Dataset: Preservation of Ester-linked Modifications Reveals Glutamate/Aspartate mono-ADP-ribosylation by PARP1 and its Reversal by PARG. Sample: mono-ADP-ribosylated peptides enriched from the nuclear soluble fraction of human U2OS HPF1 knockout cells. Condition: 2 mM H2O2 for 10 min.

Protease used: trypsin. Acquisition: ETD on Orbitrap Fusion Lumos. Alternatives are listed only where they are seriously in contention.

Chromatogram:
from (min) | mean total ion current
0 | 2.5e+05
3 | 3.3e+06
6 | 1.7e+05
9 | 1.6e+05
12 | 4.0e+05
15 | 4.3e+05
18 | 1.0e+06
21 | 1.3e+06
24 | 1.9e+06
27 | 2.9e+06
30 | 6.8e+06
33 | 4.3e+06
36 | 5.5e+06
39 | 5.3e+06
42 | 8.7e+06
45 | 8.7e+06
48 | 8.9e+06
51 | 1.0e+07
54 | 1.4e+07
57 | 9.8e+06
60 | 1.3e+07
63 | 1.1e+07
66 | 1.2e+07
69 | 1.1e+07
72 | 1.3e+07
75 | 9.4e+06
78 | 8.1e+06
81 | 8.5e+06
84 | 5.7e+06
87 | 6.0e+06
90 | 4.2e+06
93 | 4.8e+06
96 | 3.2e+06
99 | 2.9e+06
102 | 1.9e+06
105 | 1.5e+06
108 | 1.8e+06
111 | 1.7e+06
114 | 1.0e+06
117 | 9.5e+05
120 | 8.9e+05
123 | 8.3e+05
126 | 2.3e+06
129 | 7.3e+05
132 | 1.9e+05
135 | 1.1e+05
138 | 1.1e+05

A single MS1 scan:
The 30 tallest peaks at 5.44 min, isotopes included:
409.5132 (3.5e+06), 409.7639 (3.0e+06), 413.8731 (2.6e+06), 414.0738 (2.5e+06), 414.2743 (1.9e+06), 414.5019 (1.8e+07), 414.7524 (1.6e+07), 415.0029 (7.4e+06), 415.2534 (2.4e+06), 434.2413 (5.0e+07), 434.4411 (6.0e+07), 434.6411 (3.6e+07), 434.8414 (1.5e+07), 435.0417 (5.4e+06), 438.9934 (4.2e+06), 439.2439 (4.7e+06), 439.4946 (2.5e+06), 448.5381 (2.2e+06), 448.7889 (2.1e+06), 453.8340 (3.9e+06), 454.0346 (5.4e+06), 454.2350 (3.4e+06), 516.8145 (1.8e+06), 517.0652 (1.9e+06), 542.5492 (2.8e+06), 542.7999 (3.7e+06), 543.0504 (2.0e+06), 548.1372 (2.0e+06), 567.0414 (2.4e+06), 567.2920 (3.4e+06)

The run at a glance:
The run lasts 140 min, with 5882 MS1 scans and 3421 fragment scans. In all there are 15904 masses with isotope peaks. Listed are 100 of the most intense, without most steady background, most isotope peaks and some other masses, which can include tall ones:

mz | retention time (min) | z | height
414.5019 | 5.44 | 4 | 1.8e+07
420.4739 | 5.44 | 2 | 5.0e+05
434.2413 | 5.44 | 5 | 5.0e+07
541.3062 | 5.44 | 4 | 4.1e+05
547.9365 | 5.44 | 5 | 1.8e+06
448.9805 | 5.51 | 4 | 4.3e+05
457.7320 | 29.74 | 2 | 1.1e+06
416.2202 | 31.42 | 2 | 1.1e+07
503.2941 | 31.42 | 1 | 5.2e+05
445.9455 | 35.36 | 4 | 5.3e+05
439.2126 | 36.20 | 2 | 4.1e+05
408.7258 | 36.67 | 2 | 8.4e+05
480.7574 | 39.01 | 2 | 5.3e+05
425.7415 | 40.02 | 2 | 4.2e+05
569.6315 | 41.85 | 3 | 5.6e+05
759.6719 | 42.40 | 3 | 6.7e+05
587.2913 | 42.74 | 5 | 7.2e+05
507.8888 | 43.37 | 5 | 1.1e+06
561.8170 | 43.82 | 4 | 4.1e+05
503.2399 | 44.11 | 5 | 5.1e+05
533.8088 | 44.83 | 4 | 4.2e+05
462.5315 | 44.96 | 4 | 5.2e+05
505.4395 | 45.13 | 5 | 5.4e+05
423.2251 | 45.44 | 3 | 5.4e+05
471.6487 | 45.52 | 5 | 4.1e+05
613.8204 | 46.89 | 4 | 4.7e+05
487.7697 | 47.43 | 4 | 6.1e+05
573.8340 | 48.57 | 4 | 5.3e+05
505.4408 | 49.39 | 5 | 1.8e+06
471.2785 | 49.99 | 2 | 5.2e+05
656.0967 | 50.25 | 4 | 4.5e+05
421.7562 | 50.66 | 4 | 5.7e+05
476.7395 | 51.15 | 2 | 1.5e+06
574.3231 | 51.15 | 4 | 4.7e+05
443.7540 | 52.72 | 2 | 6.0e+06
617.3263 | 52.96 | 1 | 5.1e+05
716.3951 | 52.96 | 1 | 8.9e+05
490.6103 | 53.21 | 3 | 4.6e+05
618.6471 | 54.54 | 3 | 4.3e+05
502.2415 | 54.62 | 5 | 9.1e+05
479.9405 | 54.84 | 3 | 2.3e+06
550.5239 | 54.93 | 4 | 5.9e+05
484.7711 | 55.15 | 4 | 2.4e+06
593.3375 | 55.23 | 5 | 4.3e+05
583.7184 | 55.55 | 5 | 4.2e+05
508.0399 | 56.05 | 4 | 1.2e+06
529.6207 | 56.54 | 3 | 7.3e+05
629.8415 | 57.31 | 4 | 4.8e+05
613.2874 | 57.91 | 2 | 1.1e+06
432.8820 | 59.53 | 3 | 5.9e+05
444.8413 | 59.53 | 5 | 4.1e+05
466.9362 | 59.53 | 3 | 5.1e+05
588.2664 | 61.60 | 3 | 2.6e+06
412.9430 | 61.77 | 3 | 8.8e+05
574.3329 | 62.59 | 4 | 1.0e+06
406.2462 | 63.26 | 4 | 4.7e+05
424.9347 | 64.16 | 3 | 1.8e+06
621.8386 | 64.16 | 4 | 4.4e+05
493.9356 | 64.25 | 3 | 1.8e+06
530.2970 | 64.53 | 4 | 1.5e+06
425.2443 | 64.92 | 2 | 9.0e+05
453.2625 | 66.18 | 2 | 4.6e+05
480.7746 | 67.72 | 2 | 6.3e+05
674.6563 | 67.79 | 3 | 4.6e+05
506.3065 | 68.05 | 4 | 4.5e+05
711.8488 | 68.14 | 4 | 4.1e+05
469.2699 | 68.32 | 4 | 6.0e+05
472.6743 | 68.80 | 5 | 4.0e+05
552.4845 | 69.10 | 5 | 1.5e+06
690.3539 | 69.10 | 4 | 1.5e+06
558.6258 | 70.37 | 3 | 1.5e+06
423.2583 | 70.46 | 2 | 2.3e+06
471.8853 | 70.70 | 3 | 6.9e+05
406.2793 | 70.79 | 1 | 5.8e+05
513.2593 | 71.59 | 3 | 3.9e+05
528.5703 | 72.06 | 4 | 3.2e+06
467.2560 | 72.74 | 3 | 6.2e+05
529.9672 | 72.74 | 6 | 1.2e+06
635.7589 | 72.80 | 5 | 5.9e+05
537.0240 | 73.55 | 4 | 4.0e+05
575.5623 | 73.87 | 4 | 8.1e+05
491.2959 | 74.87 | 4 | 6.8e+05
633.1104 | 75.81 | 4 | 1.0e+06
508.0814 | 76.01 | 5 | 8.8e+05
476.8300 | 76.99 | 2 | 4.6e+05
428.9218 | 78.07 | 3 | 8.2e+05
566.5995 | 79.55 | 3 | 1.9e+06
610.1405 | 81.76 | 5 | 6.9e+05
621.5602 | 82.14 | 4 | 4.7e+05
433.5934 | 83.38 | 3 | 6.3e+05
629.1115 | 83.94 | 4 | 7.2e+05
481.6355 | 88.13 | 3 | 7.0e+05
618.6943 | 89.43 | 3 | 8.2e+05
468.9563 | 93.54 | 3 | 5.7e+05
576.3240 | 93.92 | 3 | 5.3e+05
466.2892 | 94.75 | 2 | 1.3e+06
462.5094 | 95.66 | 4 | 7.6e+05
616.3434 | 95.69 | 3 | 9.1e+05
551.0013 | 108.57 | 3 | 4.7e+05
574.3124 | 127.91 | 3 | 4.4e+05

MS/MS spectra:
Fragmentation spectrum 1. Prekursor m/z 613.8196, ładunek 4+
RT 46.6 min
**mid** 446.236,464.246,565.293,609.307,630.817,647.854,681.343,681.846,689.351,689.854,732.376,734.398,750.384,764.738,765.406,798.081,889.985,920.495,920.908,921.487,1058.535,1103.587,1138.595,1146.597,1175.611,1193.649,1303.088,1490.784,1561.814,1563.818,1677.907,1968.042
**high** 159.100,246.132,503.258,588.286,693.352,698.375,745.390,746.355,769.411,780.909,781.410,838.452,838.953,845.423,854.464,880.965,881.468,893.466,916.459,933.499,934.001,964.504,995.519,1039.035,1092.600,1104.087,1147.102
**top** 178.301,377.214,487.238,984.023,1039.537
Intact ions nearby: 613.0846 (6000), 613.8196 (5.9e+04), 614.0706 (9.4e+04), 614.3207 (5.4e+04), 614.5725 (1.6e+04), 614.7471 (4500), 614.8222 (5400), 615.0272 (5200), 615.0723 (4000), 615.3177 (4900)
Peptide: SGSKSTQTVAKTTTAAAVASTGPSSR [99%]
From: Microtubule-associated protein 4 (MAP4, P27816)
Assignments: 159.10 -> z1 | 246.13 -> z2 | 377.21 -> c4 | 446.24 -> y4 | 464.25 -> c5 | 487.24 -> z5 | 503.26 -> y5 | 565.29 -> c6 | 588.29 -> z6 | 630.82 -> z14++ | 647.85 -> c13++ | 681.34 -> z15++ | 681.85 -> z15++ 13C | 693.35 -> c7 | 698.38 -> c14++ | 745.39 -> z16++ | 746.36 -> z8 | 764.74 -> z24+++ | 769.41 -> c16++ | 780.91 -> z17++ | 781.41 -> z17++ 13C | 845.42 -> z9 | 854.46 -> c18++ | 880.97 -> z19++ | 881.47 -> z19++ 13C | 889.99 -> c19++ | 893.47 -> c9 | 916.46 -> z10 | 933.50 -> c20++ | 934.00 -> c20++ 13C | 964.50 -> c10 | 984.02 -> c21++ | 995.52 -> z21++ | 1039.04 -> z22++ | 1039.54 -> z22++ 13C | 1058.54 -> z12 | 1092.60 -> c11 | 1146.60 -> z24++ | 1193.65 -> c12 | 1490.78 -> z16+H | 1561.81 -> z17+H

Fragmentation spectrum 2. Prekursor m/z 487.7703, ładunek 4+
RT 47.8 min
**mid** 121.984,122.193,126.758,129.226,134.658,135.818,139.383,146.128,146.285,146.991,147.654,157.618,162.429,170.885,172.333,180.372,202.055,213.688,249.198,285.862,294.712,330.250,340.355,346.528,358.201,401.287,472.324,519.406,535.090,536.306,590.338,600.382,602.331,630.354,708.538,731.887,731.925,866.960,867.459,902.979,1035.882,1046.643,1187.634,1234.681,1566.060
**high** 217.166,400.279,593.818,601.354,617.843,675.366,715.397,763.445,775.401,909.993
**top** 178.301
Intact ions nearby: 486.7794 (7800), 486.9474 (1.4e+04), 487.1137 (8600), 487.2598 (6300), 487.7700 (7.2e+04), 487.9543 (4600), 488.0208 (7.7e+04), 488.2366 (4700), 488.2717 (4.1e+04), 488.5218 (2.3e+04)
Peptide: KALAAAGYDVEKNNSRIK [99%]
From: Histone H1.2 (H1-2, P16403) (or a close relative)
Assignments: 146.13 -> c1 | 217.17 -> c2 | 330.25 -> c3 | 358.20 -> z6++ | 400.28 -> z3 | 401.29 -> c4 | 472.32 -> c5 | 536.31 -> z9++ | 593.82 -> z10++ | 600.38 -> c7 | 601.35 -> z5 | 617.84 -> c12++ | 715.40 -> z6 | 731.89 -> c14++ | 763.45 -> c8 | 775.40 -> c15++ | 866.96 -> z16++ | 867.46 -> z16++ 13C | 909.99 -> c17++ | 1187.63 -> z10+H | 1234.68 -> c12

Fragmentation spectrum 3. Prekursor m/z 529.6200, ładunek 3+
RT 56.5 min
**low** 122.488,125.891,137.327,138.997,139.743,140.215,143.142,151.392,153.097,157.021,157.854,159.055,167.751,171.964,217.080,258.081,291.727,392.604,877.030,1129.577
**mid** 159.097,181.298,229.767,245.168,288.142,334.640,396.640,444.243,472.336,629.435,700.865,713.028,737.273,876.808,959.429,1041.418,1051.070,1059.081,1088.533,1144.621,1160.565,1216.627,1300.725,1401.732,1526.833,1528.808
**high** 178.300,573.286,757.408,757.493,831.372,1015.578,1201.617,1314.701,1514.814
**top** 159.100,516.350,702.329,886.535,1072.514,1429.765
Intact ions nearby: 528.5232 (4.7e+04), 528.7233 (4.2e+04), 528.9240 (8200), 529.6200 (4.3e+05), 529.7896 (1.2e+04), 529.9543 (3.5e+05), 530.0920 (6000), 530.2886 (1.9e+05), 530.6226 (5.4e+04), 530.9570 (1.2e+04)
Peptide: GISIKLQEEERER [99%]
From: Small ribosomal subunit protein eS17 (RPS17, P08708)
Assignments: 159.10 -> z1 | 288.14 -> z2 | 444.24 -> z3 | 516.35 -> c5 | 573.29 -> z4 | 629.44 -> c6 | 700.87 -> z11++ | 702.33 -> z5 | 757.41 -> z12++ | 757.49 -> c7 | 831.37 -> z6 | 886.54 -> c8 | 959.43 -> z7 | 1015.58 -> c9 | 1072.51 -> z8 | 1088.53 -> y8 | 1144.62 -> c10 | 1201.62 -> z9+H | 1216.63 -> y9 | 1300.73 -> c11 | 1314.70 -> z10+H | 1401.73 -> z11+H | 1429.77 -> c12 | 1514.81 -> z12+H

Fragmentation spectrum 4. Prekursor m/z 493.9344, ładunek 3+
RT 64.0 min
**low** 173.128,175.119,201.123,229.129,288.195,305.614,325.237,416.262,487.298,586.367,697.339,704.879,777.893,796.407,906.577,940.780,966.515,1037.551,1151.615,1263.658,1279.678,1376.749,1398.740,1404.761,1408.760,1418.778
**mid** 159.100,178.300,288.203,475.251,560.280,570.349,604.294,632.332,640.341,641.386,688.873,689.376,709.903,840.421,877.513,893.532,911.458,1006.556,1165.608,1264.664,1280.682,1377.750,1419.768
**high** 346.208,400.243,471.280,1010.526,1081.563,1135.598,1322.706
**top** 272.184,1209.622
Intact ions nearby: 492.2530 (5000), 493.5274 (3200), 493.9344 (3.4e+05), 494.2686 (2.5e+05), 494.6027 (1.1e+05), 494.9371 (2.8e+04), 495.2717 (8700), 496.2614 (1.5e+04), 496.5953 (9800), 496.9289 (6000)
Peptide: SLQEEHVAVAQLR [99%]
From: Plectin (PLEC, Q15149)
Assignments: 159.10 -> z1 | 175.12 -> y1 | 272.18 -> z2 | 288.20 -> y2 | 346.21 -> c3 | 400.24 -> z3 | 416.26 -> y3 | 471.28 -> z4 | 475.25 -> c4 | 487.30 -> y4 | 570.35 -> z5 | 586.37 -> y5 | 604.29 -> c5 | 632.33 -> z11++ | 641.39 -> z6 | 688.87 -> z12++ | 689.38 -> z12++ 13C | 840.42 -> c7 | 877.51 -> z8 | 893.53 -> y8 | 911.46 -> c8 | 1006.56 -> z9 | 1010.53 -> c9 | 1081.56 -> c10 | 1135.60 -> z10 | 1151.62 -> y10 | 1209.62 -> c11 | 1263.66 -> z11 | 1264.66 -> z11+H | 1279.68 -> y11 | 1322.71 -> c12 | 1376.75 -> z12 | 1377.75 -> z12+H

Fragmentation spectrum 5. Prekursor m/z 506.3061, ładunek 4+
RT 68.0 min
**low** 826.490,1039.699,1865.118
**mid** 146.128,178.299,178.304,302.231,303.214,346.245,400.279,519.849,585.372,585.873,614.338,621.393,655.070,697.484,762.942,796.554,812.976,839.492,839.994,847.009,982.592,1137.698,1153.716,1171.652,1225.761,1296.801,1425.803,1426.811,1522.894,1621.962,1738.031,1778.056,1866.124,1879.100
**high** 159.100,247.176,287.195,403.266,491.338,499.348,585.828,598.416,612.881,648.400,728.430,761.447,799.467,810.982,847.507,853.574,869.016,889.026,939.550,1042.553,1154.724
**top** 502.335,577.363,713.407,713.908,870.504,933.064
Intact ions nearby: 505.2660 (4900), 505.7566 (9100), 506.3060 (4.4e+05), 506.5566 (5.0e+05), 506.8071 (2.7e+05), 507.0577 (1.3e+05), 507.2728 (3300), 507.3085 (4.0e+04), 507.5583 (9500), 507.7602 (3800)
Peptide: KTVGVEPAADGKGVVVVIKR [99%]
From: Large ribosomal subunit protein eL28 (RPL28, P46779)
Assignments: 146.13 -> c1 | 159.10 -> z1 | 247.18 -> c2 | 287.20 -> z2 | 303.21 -> y2 | 346.25 -> c3 | 400.28 -> z3 | 403.27 -> c4 | 491.34 -> z9++ | 499.35 -> z4 | 502.34 -> c5 | 519.85 -> z10++ | 577.36 -> z11++ | 585.83 -> c12++ | 598.42 -> z5 | 612.88 -> z12++ | 614.34 -> c13++ | 648.40 -> z13++ | 697.48 -> z6 | 713.41 -> c15++ | 713.91 -> c15++ 13C | 728.43 -> c7 | 761.45 -> z15++ | 762.94 -> c16++ | 796.55 -> z7 | 799.47 -> c8 | 810.98 -> z16++ | 839.49 -> z17++ | 839.99 -> z17++ 13C | 853.57 -> z8 | 869.02 -> c18++ | 870.50 -> c9 | 889.03 -> z18++ | 933.06 -> c19++ | 939.55 -> z19++ | 1039.70 -> z10+H | 1042.55 -> c11 | 1153.72 -> z11 | 1154.72 -> z11+H | 1225.76 -> z12+H | 1296.80 -> z13+H | 1425.80 -> c15 | 1522.89 -> z15+H | 1621.96 -> z16+H | 1778.06 -> z18+H | 1865.12 -> c19 | 1879.10 -> z19+H

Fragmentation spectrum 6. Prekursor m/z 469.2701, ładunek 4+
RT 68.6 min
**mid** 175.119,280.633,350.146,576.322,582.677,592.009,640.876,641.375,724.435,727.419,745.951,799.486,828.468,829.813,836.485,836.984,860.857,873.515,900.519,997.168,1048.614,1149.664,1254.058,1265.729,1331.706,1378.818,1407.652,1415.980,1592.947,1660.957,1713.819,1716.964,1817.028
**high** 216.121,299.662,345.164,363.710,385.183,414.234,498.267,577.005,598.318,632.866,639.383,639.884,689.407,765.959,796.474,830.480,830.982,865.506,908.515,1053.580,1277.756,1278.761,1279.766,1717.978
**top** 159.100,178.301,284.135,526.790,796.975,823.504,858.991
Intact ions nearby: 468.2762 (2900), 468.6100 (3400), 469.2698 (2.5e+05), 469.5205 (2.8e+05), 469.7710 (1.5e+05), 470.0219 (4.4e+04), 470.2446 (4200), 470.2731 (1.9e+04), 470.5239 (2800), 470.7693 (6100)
Peptide: [Acetyl]-SHTILLVQPTKRPEGR [99%]
From: Enhancer of rudimentary homolog (ERH, P84090)
Assignments: 159.10 -> z1 | 175.12 -> y1 | 216.12 -> z2 | 284.14 -> c2 | 299.66 -> z5++ | 345.16 -> z3 | 363.71 -> z6++ | 385.18 -> c3 | 414.23 -> z7++ | 498.27 -> c4 | 526.79 -> z9++ | 576.32 -> z10++ | 577.01 -> z15+++ | 598.32 -> z5 | 632.87 -> z11++ | 639.38 -> c11++ | 639.88 -> c11++ 13C | 689.41 -> z12++ | 724.44 -> c6 | 727.42 -> z6+H | 745.95 -> z13++ | 765.96 -> c13++ | 796.47 -> z14++ | 796.98 -> z14++ 13C | 823.50 -> c7 | 828.47 -> z7+H | 830.48 -> c14++ | 830.98 -> c14++ 13C | 858.99 -> c15++ | 1048.61 -> c9 | 1053.58 -> z9+H | 1149.66 -> c10 | 1265.73 -> z11+H | 1277.76 -> c11 | 1278.76 -> c11 13C | 1279.77 -> c11 13C2 | 1378.82 -> z12+H | 1592.95 -> z14+H | 1716.96 -> c15

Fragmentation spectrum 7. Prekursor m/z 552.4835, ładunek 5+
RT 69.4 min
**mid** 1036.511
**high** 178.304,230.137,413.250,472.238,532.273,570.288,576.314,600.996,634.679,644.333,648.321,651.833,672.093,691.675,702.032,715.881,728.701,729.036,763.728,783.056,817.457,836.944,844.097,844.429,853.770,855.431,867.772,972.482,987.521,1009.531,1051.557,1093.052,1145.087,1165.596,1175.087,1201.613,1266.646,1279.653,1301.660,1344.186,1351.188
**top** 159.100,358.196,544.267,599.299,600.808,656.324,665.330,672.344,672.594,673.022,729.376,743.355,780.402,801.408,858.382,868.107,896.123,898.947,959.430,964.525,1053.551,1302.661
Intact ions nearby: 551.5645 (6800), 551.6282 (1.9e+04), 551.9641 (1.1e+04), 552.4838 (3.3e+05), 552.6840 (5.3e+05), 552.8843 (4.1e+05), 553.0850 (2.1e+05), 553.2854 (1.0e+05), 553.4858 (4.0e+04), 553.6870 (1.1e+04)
Peptide: GQPIYIQFSNHKELKTDSSPNQAR [99%]
From: Polypyrimidine tract-binding protein 1 (PTBP1, P26599)
Assignments: 159.10 -> z1 | 230.14 -> z2 | 358.20 -> z3 | 413.25 -> c4 | 472.24 -> z4 | 532.27 -> z14+++ | 544.27 -> z10++ | 570.29 -> z15+++ | 576.31 -> c5 | 599.30 -> z16+++ | 600.81 -> z11++ | 601.00 -> c15+++ | 634.68 -> c16+++ | 648.32 -> z17+++ | 651.83 -> c11++ | 656.32 -> z6 | 665.33 -> z12++ | 672.34 -> y6 | 673.02 -> c17+++ | 702.03 -> c18+++ | 715.88 -> c12++ | 728.70 -> z19+++ | 729.04 -> z19+++ 13C | 729.38 -> z13++ | 743.36 -> z7 | 780.40 -> c13++ | 783.06 -> z20+++ | 801.41 -> c21+++ | 817.46 -> c7 | 836.94 -> c14++ | 844.10 -> c22+++ | 844.43 -> c22+++ 13C | 858.38 -> z8 | 867.77 -> c23+++ | 868.11 -> c23+++ 13C | 959.43 -> z9 | 964.53 -> c8 | 1051.56 -> c9 | 1165.60 -> c10 | 1201.61 -> c21++ | 1302.66 -> c11

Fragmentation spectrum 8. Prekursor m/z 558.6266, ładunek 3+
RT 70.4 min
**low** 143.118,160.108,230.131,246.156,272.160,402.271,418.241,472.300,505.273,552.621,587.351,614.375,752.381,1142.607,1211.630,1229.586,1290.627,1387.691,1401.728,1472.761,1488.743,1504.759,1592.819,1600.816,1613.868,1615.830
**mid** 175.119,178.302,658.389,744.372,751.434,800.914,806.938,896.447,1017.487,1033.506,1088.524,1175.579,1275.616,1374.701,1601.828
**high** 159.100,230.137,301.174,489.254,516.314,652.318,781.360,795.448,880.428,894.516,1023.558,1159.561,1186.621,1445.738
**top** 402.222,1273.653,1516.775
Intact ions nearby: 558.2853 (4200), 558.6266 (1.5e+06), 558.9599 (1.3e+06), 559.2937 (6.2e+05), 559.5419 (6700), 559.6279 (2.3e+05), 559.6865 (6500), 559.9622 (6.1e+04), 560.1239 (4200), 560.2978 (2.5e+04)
Peptide: GITINAAHVEYSTAAR [99%]
From: Elongation factor Tu, mitochondrial (TUFM, P49411)
Assignments: 159.10 -> z1 | 175.12 -> y1 | 230.14 -> z2 | 246.16 -> y2 | 301.17 -> z3 | 402.22 -> z4 | 402.27 -> c4 | 418.24 -> y4 | 489.25 -> z5 | 505.27 -> y5 | 516.31 -> c5 | 587.35 -> c6 | 652.32 -> z6 | 658.39 -> c7 | 744.37 -> z14++ | 781.36 -> z7 | 795.45 -> c8 | 800.91 -> z15++ | 880.43 -> z8 | 894.52 -> c9 | 896.45 -> y8 | 1017.49 -> z9 | 1023.56 -> c10 | 1033.51 -> y9 | 1088.52 -> z10 | 1159.56 -> z11 | 1175.58 -> y11 | 1186.62 -> c11 | 1273.65 -> c12 | 1374.70 -> c13 | 1387.69 -> z13+H | 1445.74 -> c14 | 1488.74 -> z14+H | 1516.78 -> c15 | 1600.82 -> z15 | 1601.83 -> z15+H

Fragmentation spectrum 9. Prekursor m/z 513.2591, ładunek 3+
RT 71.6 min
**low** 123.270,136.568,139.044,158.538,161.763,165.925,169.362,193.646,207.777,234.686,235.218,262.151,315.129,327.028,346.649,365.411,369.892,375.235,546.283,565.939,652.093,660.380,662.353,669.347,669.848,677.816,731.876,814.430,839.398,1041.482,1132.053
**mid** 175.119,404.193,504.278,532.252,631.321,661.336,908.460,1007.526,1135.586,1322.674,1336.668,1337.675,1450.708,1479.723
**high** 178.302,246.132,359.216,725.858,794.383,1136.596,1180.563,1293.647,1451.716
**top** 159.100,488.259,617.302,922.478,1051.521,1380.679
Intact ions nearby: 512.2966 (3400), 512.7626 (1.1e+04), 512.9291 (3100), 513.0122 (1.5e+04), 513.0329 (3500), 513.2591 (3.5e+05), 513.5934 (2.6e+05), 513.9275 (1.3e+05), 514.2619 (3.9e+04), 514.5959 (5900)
Peptide: AEWQVYKEEISR [99%]
From: Transcription factor A, mitochondrial (TFAM, Q00059)
Assignments: 159.10 -> z1 | 175.12 -> y1 | 246.13 -> z2 | 262.15 -> y2 | 359.22 -> z3 | 375.24 -> y3 | 404.19 -> c3 | 488.26 -> z4 | 504.28 -> y4 | 532.25 -> c4 | 617.30 -> z5 | 631.32 -> c5 | 661.34 -> z10++ | 725.86 -> z11++ | 794.38 -> c6 | 908.46 -> z7 | 922.48 -> c7 | 1007.53 -> z8 | 1051.52 -> c8 | 1135.59 -> z9 | 1136.60 -> z9+H | 1180.56 -> c9 | 1293.65 -> c10 | 1322.67 -> z10+H | 1380.68 -> c11 | 1450.71 -> z11 | 1451.72 -> z11+H

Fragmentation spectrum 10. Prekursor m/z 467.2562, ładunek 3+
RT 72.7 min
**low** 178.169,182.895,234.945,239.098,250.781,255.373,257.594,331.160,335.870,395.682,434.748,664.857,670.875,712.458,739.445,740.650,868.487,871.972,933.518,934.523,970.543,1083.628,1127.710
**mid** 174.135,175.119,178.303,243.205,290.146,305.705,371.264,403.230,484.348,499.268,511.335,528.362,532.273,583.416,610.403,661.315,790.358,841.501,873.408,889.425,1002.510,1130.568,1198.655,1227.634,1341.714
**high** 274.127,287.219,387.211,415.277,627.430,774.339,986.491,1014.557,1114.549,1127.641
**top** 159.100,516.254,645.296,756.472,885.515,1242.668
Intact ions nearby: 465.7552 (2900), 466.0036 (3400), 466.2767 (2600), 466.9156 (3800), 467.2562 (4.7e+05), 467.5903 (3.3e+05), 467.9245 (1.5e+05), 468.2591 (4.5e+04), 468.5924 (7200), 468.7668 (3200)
Peptide: RIQLVEEELDR [99%]
From: Tropomyosin beta chain (TPM2, P07951) (or a close relative)
Assignments: 159.10 -> z1 | 174.14 -> c1 | 175.12 -> y1 | 274.13 -> z2 | 287.22 -> c2 | 290.15 -> y2 | 387.21 -> z3 | 403.23 -> y3 | 415.28 -> c3 | 516.25 -> z4 | 528.36 -> c4 | 532.27 -> y4 | 627.43 -> c5 | 645.30 -> z5 | 661.32 -> y5 | 756.47 -> c6 | 774.34 -> z6 | 790.36 -> y6 | 873.41 -> z7 | 885.52 -> c7 | 889.43 -> y7 | 986.49 -> z8 | 1002.51 -> y8 | 1014.56 -> c8 | 1114.55 -> z9 | 1127.64 -> c9 | 1130.57 -> y9 | 1227.63 -> z10 | 1242.67 -> c10

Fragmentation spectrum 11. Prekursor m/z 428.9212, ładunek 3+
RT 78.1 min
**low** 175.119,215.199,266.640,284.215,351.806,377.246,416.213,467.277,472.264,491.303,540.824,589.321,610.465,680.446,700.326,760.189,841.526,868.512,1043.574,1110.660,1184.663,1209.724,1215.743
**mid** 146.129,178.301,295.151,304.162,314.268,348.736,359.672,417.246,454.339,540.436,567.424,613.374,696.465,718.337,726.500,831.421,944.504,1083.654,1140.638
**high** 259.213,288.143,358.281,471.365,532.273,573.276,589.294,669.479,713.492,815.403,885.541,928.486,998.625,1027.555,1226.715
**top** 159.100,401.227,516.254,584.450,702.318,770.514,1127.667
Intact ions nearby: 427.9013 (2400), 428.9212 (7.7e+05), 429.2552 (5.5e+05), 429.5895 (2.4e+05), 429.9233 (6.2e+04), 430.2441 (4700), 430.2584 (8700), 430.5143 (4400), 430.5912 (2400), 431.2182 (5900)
Peptide: KLVIIEGDLER [99%]
From: Tropomyosin alpha-3 chain (TPM3, P06753)
Assignments: 146.13 -> c1 | 159.10 -> z1 | 175.12 -> y1 | 259.21 -> c2 | 288.14 -> z2 | 304.16 -> y2 | 358.28 -> c3 | 401.23 -> z3 | 417.25 -> y3 | 471.37 -> c4 | 516.25 -> z4 | 532.27 -> y4 | 573.28 -> z5 | 584.45 -> c5 | 589.29 -> y5 | 702.32 -> z6 | 713.49 -> c6 | 718.34 -> y6 | 770.51 -> c7 | 815.40 -> z7 | 831.42 -> y7 | 885.54 -> c8 | 928.49 -> z8 | 944.50 -> y8 | 998.63 -> c9 | 1027.56 -> z9 | 1043.57 -> y9 | 1127.67 -> c10 | 1140.64 -> z10

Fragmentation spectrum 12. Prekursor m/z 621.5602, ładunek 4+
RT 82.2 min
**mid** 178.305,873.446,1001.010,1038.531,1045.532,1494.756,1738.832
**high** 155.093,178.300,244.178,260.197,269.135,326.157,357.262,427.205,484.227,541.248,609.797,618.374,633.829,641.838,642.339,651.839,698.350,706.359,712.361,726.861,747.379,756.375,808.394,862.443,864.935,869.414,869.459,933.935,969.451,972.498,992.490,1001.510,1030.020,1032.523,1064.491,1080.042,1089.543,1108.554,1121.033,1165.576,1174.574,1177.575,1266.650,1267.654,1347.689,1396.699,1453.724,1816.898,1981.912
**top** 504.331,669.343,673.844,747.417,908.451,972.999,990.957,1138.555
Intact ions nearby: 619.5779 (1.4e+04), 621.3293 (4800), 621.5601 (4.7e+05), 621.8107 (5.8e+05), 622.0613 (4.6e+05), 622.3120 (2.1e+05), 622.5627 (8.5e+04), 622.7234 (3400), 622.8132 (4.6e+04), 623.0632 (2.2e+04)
Peptide: HNGTGGKSIYGEKFEDENFILK [99%]
From: Peptidyl-prolyl cis-trans isomerase A (PPIA, P62937)
Assignments: 155.09 -> c1 | 244.18 -> z2 | 260.20 -> y2 | 269.14 -> c2 | 326.16 -> c3 | 357.26 -> z3 | 427.21 -> c4 | 484.23 -> c5 | 504.33 -> z4 | 541.25 -> c6 | 609.80 -> c12++ | 618.37 -> z5 | 633.83 -> z10++ | 669.34 -> c7 | 673.84 -> c13++ | 698.35 -> z11++ | 726.86 -> z12++ | 747.38 -> c14++ | 747.42 -> z6 | 756.38 -> c8 | 808.39 -> z13++ | 862.44 -> z7 | 864.94 -> z14++ | 869.41 -> c16++ | 869.46 -> c9 | 908.45 -> z15++ | 933.94 -> c17++ | 972.50 -> z16++ | 973.00 -> z16++ 13C | 990.96 -> c18++ | 992.49 -> z8+H | 1001.01 -> z17++ | 1001.51 -> z17++ 13C | 1032.52 -> c10 | 1064.49 -> c19++ | 1080.04 -> z19++ | 1089.54 -> c11 | 1108.55 -> z20++ | 1121.03 -> c20++ | 1138.56 -> z9 | 1165.58 -> z21++ | 1177.58 -> c21++ | 1266.65 -> z10 | 1267.65 -> z10+H | 1396.70 -> z11+H | 1453.72 -> z12+H | 1816.90 -> z15+H

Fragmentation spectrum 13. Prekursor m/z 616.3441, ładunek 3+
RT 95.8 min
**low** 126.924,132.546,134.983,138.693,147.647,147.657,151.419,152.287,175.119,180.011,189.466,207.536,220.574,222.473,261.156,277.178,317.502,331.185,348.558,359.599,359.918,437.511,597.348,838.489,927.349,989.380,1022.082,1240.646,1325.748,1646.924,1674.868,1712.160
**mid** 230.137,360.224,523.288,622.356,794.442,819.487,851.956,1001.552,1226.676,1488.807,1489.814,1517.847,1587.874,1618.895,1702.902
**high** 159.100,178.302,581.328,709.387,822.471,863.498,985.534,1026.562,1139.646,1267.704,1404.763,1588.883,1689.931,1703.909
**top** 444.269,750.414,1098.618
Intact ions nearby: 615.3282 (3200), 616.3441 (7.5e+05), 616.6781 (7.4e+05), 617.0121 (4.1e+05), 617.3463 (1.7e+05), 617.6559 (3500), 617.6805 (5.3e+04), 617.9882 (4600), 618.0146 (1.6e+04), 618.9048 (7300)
Peptide: KDVYVQLYLQHLTAR [99%]
From: Lamina-associated polypeptide 2, isoform alpha (TMPO, P42166)
Assignments: 159.10 -> z1 | 175.12 -> y1 | 230.14 -> z2 | 261.16 -> c2 | 331.19 -> z3 | 360.22 -> c3 | 444.27 -> z4 | 523.29 -> c4 | 581.33 -> z5 | 597.35 -> y5 | 622.36 -> c5 | 709.39 -> z6 | 750.41 -> c6 | 794.44 -> z13++ | 822.47 -> z7 | 838.49 -> y7 | 851.96 -> z14++ | 863.50 -> c7 | 985.53 -> z8 | 1001.55 -> y8 | 1026.56 -> c8 | 1098.62 -> z9 | 1139.65 -> c9 | 1226.68 -> z10 | 1267.70 -> c10 | 1325.75 -> z11 | 1404.76 -> c11 | 1488.81 -> z12 | 1489.81 -> z12+H | 1517.85 -> c12 | 1587.87 -> z13 | 1588.88 -> z13+H | 1618.90 -> c13 | 1689.93 -> c14 | 1702.90 -> z14 | 1703.91 -> z14+H

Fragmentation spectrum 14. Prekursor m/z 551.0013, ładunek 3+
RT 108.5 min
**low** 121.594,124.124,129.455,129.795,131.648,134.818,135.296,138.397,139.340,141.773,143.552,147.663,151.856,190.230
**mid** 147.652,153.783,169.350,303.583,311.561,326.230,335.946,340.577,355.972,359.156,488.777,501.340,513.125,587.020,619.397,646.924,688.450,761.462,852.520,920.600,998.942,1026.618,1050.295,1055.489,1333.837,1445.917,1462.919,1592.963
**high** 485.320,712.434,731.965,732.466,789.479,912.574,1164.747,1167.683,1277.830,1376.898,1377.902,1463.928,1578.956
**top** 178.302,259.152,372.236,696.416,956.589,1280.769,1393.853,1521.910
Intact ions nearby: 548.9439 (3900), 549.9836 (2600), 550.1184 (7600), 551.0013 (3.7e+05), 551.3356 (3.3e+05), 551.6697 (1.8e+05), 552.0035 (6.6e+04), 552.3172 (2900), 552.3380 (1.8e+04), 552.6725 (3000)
Peptide: GDSVIVVLRNPLIAGK [99%]
From: Small nuclear ribonucleoprotein Sm D2 (SNRPD2, P62316)
Assignments: 259.15 -> z3 | 372.24 -> z4 | 485.32 -> z5 | 501.34 -> y5 | 688.45 -> z13++ | 696.42 -> z7 | 712.43 -> y7 | 731.97 -> z14++ | 732.47 -> z14++ 13C | 761.46 -> c15++ | 789.48 -> z15++ | 852.52 -> z8 | 956.59 -> c9 | 1164.75 -> z11+H | 1167.68 -> c11 | 1277.83 -> z12+H | 1280.77 -> c12 | 1376.90 -> z13+H | 1377.90 -> z13+H 13C | 1393.85 -> c13 | 1462.92 -> z14 | 1463.93 -> z14+H | 1521.91 -> c15 | 1578.96 -> z15+H

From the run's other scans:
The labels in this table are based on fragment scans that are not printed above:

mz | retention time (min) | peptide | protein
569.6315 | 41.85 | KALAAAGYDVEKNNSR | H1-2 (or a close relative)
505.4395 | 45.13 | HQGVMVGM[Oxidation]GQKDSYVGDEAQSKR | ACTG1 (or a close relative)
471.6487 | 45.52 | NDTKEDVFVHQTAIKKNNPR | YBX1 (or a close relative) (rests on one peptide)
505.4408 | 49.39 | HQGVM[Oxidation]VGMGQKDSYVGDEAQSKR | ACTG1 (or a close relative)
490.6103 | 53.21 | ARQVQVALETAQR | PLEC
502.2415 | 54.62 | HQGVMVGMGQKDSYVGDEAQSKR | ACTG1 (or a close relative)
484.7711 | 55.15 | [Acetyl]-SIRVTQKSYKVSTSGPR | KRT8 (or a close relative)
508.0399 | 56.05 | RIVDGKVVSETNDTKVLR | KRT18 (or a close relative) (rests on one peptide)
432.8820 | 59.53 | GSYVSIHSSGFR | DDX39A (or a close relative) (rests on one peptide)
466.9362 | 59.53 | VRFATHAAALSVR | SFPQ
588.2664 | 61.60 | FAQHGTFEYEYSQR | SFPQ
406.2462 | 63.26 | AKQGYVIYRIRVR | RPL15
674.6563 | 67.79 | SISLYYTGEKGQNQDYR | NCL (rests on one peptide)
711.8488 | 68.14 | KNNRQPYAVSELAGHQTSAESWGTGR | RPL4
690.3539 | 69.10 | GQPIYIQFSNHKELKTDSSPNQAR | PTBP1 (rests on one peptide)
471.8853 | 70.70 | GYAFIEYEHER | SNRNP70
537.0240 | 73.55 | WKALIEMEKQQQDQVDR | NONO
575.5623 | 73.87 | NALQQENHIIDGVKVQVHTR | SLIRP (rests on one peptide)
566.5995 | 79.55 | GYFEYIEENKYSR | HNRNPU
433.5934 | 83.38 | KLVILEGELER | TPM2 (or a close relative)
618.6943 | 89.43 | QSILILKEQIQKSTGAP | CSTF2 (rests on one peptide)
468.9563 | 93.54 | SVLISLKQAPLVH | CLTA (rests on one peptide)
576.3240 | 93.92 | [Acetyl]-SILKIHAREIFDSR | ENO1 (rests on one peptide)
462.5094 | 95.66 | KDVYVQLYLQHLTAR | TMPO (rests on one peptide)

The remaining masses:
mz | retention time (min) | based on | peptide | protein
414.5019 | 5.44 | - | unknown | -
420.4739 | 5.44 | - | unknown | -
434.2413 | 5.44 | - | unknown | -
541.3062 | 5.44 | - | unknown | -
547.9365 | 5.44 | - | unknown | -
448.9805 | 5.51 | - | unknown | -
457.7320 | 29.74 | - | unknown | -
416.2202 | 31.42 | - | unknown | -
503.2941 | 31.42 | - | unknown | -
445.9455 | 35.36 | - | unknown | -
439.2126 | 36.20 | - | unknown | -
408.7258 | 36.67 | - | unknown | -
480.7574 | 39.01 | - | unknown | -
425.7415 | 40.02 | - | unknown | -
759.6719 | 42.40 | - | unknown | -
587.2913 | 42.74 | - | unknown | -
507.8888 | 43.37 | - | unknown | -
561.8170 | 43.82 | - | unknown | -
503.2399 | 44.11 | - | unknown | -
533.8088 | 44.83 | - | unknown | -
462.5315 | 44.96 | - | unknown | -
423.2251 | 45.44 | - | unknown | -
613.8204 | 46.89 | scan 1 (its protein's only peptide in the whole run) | SGSKSTQTVAKTTTAAAVASTGPSSR | MAP4 (rests on one peptide)
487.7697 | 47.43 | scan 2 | KALAAAGYDVEKNNSRIK | H1-2 (or a close relative)
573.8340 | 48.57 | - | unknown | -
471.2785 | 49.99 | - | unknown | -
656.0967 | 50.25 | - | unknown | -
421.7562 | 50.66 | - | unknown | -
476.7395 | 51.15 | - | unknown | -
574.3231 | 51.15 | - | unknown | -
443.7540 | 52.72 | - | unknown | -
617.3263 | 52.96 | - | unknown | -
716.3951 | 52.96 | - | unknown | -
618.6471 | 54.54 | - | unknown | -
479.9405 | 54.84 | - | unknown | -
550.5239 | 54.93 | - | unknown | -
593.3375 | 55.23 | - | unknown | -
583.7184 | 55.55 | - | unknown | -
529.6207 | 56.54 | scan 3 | GISIKLQEEERER | RPS17
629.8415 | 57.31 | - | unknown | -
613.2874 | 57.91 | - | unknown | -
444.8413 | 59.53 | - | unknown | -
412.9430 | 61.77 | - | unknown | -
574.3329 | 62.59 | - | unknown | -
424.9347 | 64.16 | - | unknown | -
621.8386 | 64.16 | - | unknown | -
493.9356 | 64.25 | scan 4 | SLQEEHVAVAQLR | PLEC
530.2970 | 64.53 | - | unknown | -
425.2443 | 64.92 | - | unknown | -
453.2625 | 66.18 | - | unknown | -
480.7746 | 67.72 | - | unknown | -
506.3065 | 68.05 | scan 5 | KTVGVEPAADGKGVVVVIKR | RPL28
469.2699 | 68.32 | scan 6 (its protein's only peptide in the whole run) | [Acetyl]-SHTILLVQPTKRPEGR | ERH (rests on one peptide)
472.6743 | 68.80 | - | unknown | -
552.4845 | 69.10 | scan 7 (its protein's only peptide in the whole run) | GQPIYIQFSNHKELKTDSSPNQAR | PTBP1 (rests on one peptide)
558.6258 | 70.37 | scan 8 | GITINAAHVEYSTAAR | TUFM
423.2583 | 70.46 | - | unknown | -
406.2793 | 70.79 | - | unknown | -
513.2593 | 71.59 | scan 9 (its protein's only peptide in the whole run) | AEWQVYKEEISR | TFAM (rests on one peptide)
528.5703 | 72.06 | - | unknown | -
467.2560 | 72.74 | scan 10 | RIQLVEEELDR | TPM2 (or a close relative)
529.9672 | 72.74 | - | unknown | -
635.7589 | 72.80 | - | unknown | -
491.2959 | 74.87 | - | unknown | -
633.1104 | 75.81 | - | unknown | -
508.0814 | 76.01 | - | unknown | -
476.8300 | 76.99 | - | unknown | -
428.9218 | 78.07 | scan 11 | KLVIIEGDLER | TPM3
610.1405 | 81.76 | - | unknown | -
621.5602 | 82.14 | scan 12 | HNGTGGKSIYGEKFEDENFILK | PPIA
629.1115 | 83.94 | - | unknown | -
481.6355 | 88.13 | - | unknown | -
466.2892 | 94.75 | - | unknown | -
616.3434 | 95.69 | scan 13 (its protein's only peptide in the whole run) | KDVYVQLYLQHLTAR | TMPO (rests on one peptide)
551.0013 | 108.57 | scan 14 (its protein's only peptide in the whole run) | GDSVIVVLRNPLIAGK | SNRPD2 (rests on one peptide)
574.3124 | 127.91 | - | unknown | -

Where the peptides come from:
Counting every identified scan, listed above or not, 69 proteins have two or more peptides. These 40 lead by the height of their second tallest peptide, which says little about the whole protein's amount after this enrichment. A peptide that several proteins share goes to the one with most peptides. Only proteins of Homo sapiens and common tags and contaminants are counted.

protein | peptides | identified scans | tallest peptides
Tropomyosin beta chain (TPM2, P07951) (or a close relative) | 5 | 20 | 6.3e+05 6.2e+05 1.3e+05
Histone H1.2 (H1-2, P16403) (or a close relative) | 8 | 40 | 2.0e+06 6.1e+05 5.6e+05
Splicing factor, proline- and glutamine-rich (SFPQ, P23246) | 6 | 14 | 2.6e+06 5.1e+05 1.6e+05
Plectin (PLEC, Q15149) | 12 | 40 | 1.8e+06 4.6e+05 3.1e+05
Heterogeneous nuclear ribonucleoprotein A1 (HNRNPA1, P09651) | 6 | 39 | 5.7e+05 3.9e+05 2.5e+05
Heterogeneous nuclear ribonucleoproteins A2/B1 (HNRNPA2B1, P22626) | 4 | 18 | 3.5e+05 3.2e+05 2.0e+05
Prelamin-A/C (LMNA, P02545) | 7 | 25 | 3.9e+05 2.9e+05 2.7e+05
Peptidyl-prolyl cis-trans isomerase A (PPIA, P62937) | 2 | 17 | 4.7e+05 2.3e+05
Histone H2B type 1-D (H2BC5, P58876) (or a close relative) | 3 | 12 | 2.2e+05 2.1e+05 8.7e+04
Keratin, type II cytoskeletal 8 (KRT8, P05787) | 3 | 10 | 2.4e+06 2.1e+05 5.8e+04
Actin, cytoplasmic 2 (ACTG1, P63261) (or a close relative) | 2 | 50 | 1.8e+06 1.9e+05
Nuclear mitotic apparatus protein 1 (NUMA1, Q14980) | 8 | 26 | 2.4e+05 1.9e+05 1.1e+05
Septin-9 (SEPTIN9, Q9UHD8) | 4 | 12 | 2.2e+05 1.9e+05 1.3e+05
Vimentin (VIM, P08670) | 4 | 13 | 2.5e+05 1.7e+05 1.7e+05
Nucleoprotein TPR (TPR, P12270) | 3 | 7 | 2.0e+05 1.7e+05 5.0e+04
Filamin-A (FLNA, P21333) | 4 | 16 | 2.2e+05 1.6e+05 8.4e+04
Filamin-B (FLNB, O75369) | 5 | 12 | 2.1e+05 1.5e+05 6.8e+04
Tropomyosin alpha-3 chain (TPM3, P06753) | 2 | 10 | 8.2e+05 1.4e+05
Large ribosomal subunit protein eL15 (RPL15, P61313) | 2 | 9 | 4.7e+05 1.4e+05
Large ribosomal subunit protein eL27 (RPL27, P61353) | 3 | 11 | 1.3e+05 1.3e+05 4.1e+04
Large ribosomal subunit protein uL22 (RPL17, P18621) | 2 | 9 | 1.7e+05 1.3e+05
RNA-binding protein 10 (RBM10, P98175) | 3 | 7 | 1.9e+05 1.3e+05 4.9e+04
Non-POU domain-containing octamer-binding protein (NONO, Q15233) | 5 | 15 | 4.0e+05 1.2e+05 9.6e+04
Heterogeneous nuclear ribonucleoprotein U (HNRNPU, Q00839) | 2 | 12 | 1.9e+06 1.2e+05
Transcription elongation regulator 1 (TCERG1, O14776) | 3 | 11 | 2.1e+05 1.2e+05 7.3e+04
ATP synthase F(1) complex subunit alpha, mitochondrial (ATP5F1A, P25705) | 3 | 11 | 2.2e+05 1.2e+05 1.1e+05
Large ribosomal subunit protein eL13 (RPL13, P26373) | 3 | 11 | 1.2e+05 1.2e+05 6.0e+04
Large ribosomal subunit protein uL4 (RPL4, P36578) | 2 | 11 | 4.1e+05 1.2e+05
Serine/arginine-rich splicing factor 1 (SRSF1, Q07955) | 3 | 14 | 1.6e+05 1.1e+05 5.8e+04
Myosin-9 (MYH9, P35579) | 3 | 11 | 2.7e+05 1.1e+05 5.3e+04
Large ribosomal subunit protein eL28 (RPL28, P46779) | 2 | 7 | 4.5e+05 1.1e+05
High mobility group protein B1 (HMGB1, P09429) (or a close relative) | 2 | 6 | 1.4e+05 1.1e+05
SAP domain-containing ribonucleoprotein (SARNP, P82979) | 2 | 6 | 1.4e+05 1.1e+05
Ribosome-binding protein 1 (RRBP1, Q9P2E9) | 2 | 6 | 2.0e+05 1.1e+05
Far upstream element-binding protein 2 (KHSRP, Q92945) | 3 | 25 | 1.9e+05 1.0e+05 6.5e+04
Small ribosomal subunit protein eS17 (RPS17, P08708) | 4 | 10 | 7.3e+05 1.0e+05 9.5e+04
U1 small nuclear ribonucleoprotein 70 kDa (SNRNP70, P08621) | 2 | 8 | 6.9e+05 1.0e+05
Tropomyosin alpha-1 chain (TPM1, P09493) | 2 | 8 | 7.6e+05 1.0e+05
Peroxiredoxin-1 (PRDX1, Q06830) | 3 | 7 | 1.4e+05 1.0e+05 6.3e+04
Large ribosomal subunit protein uL29 (RPL35, P42766) | 2 | 5 | 1.1e+05 9.5e+04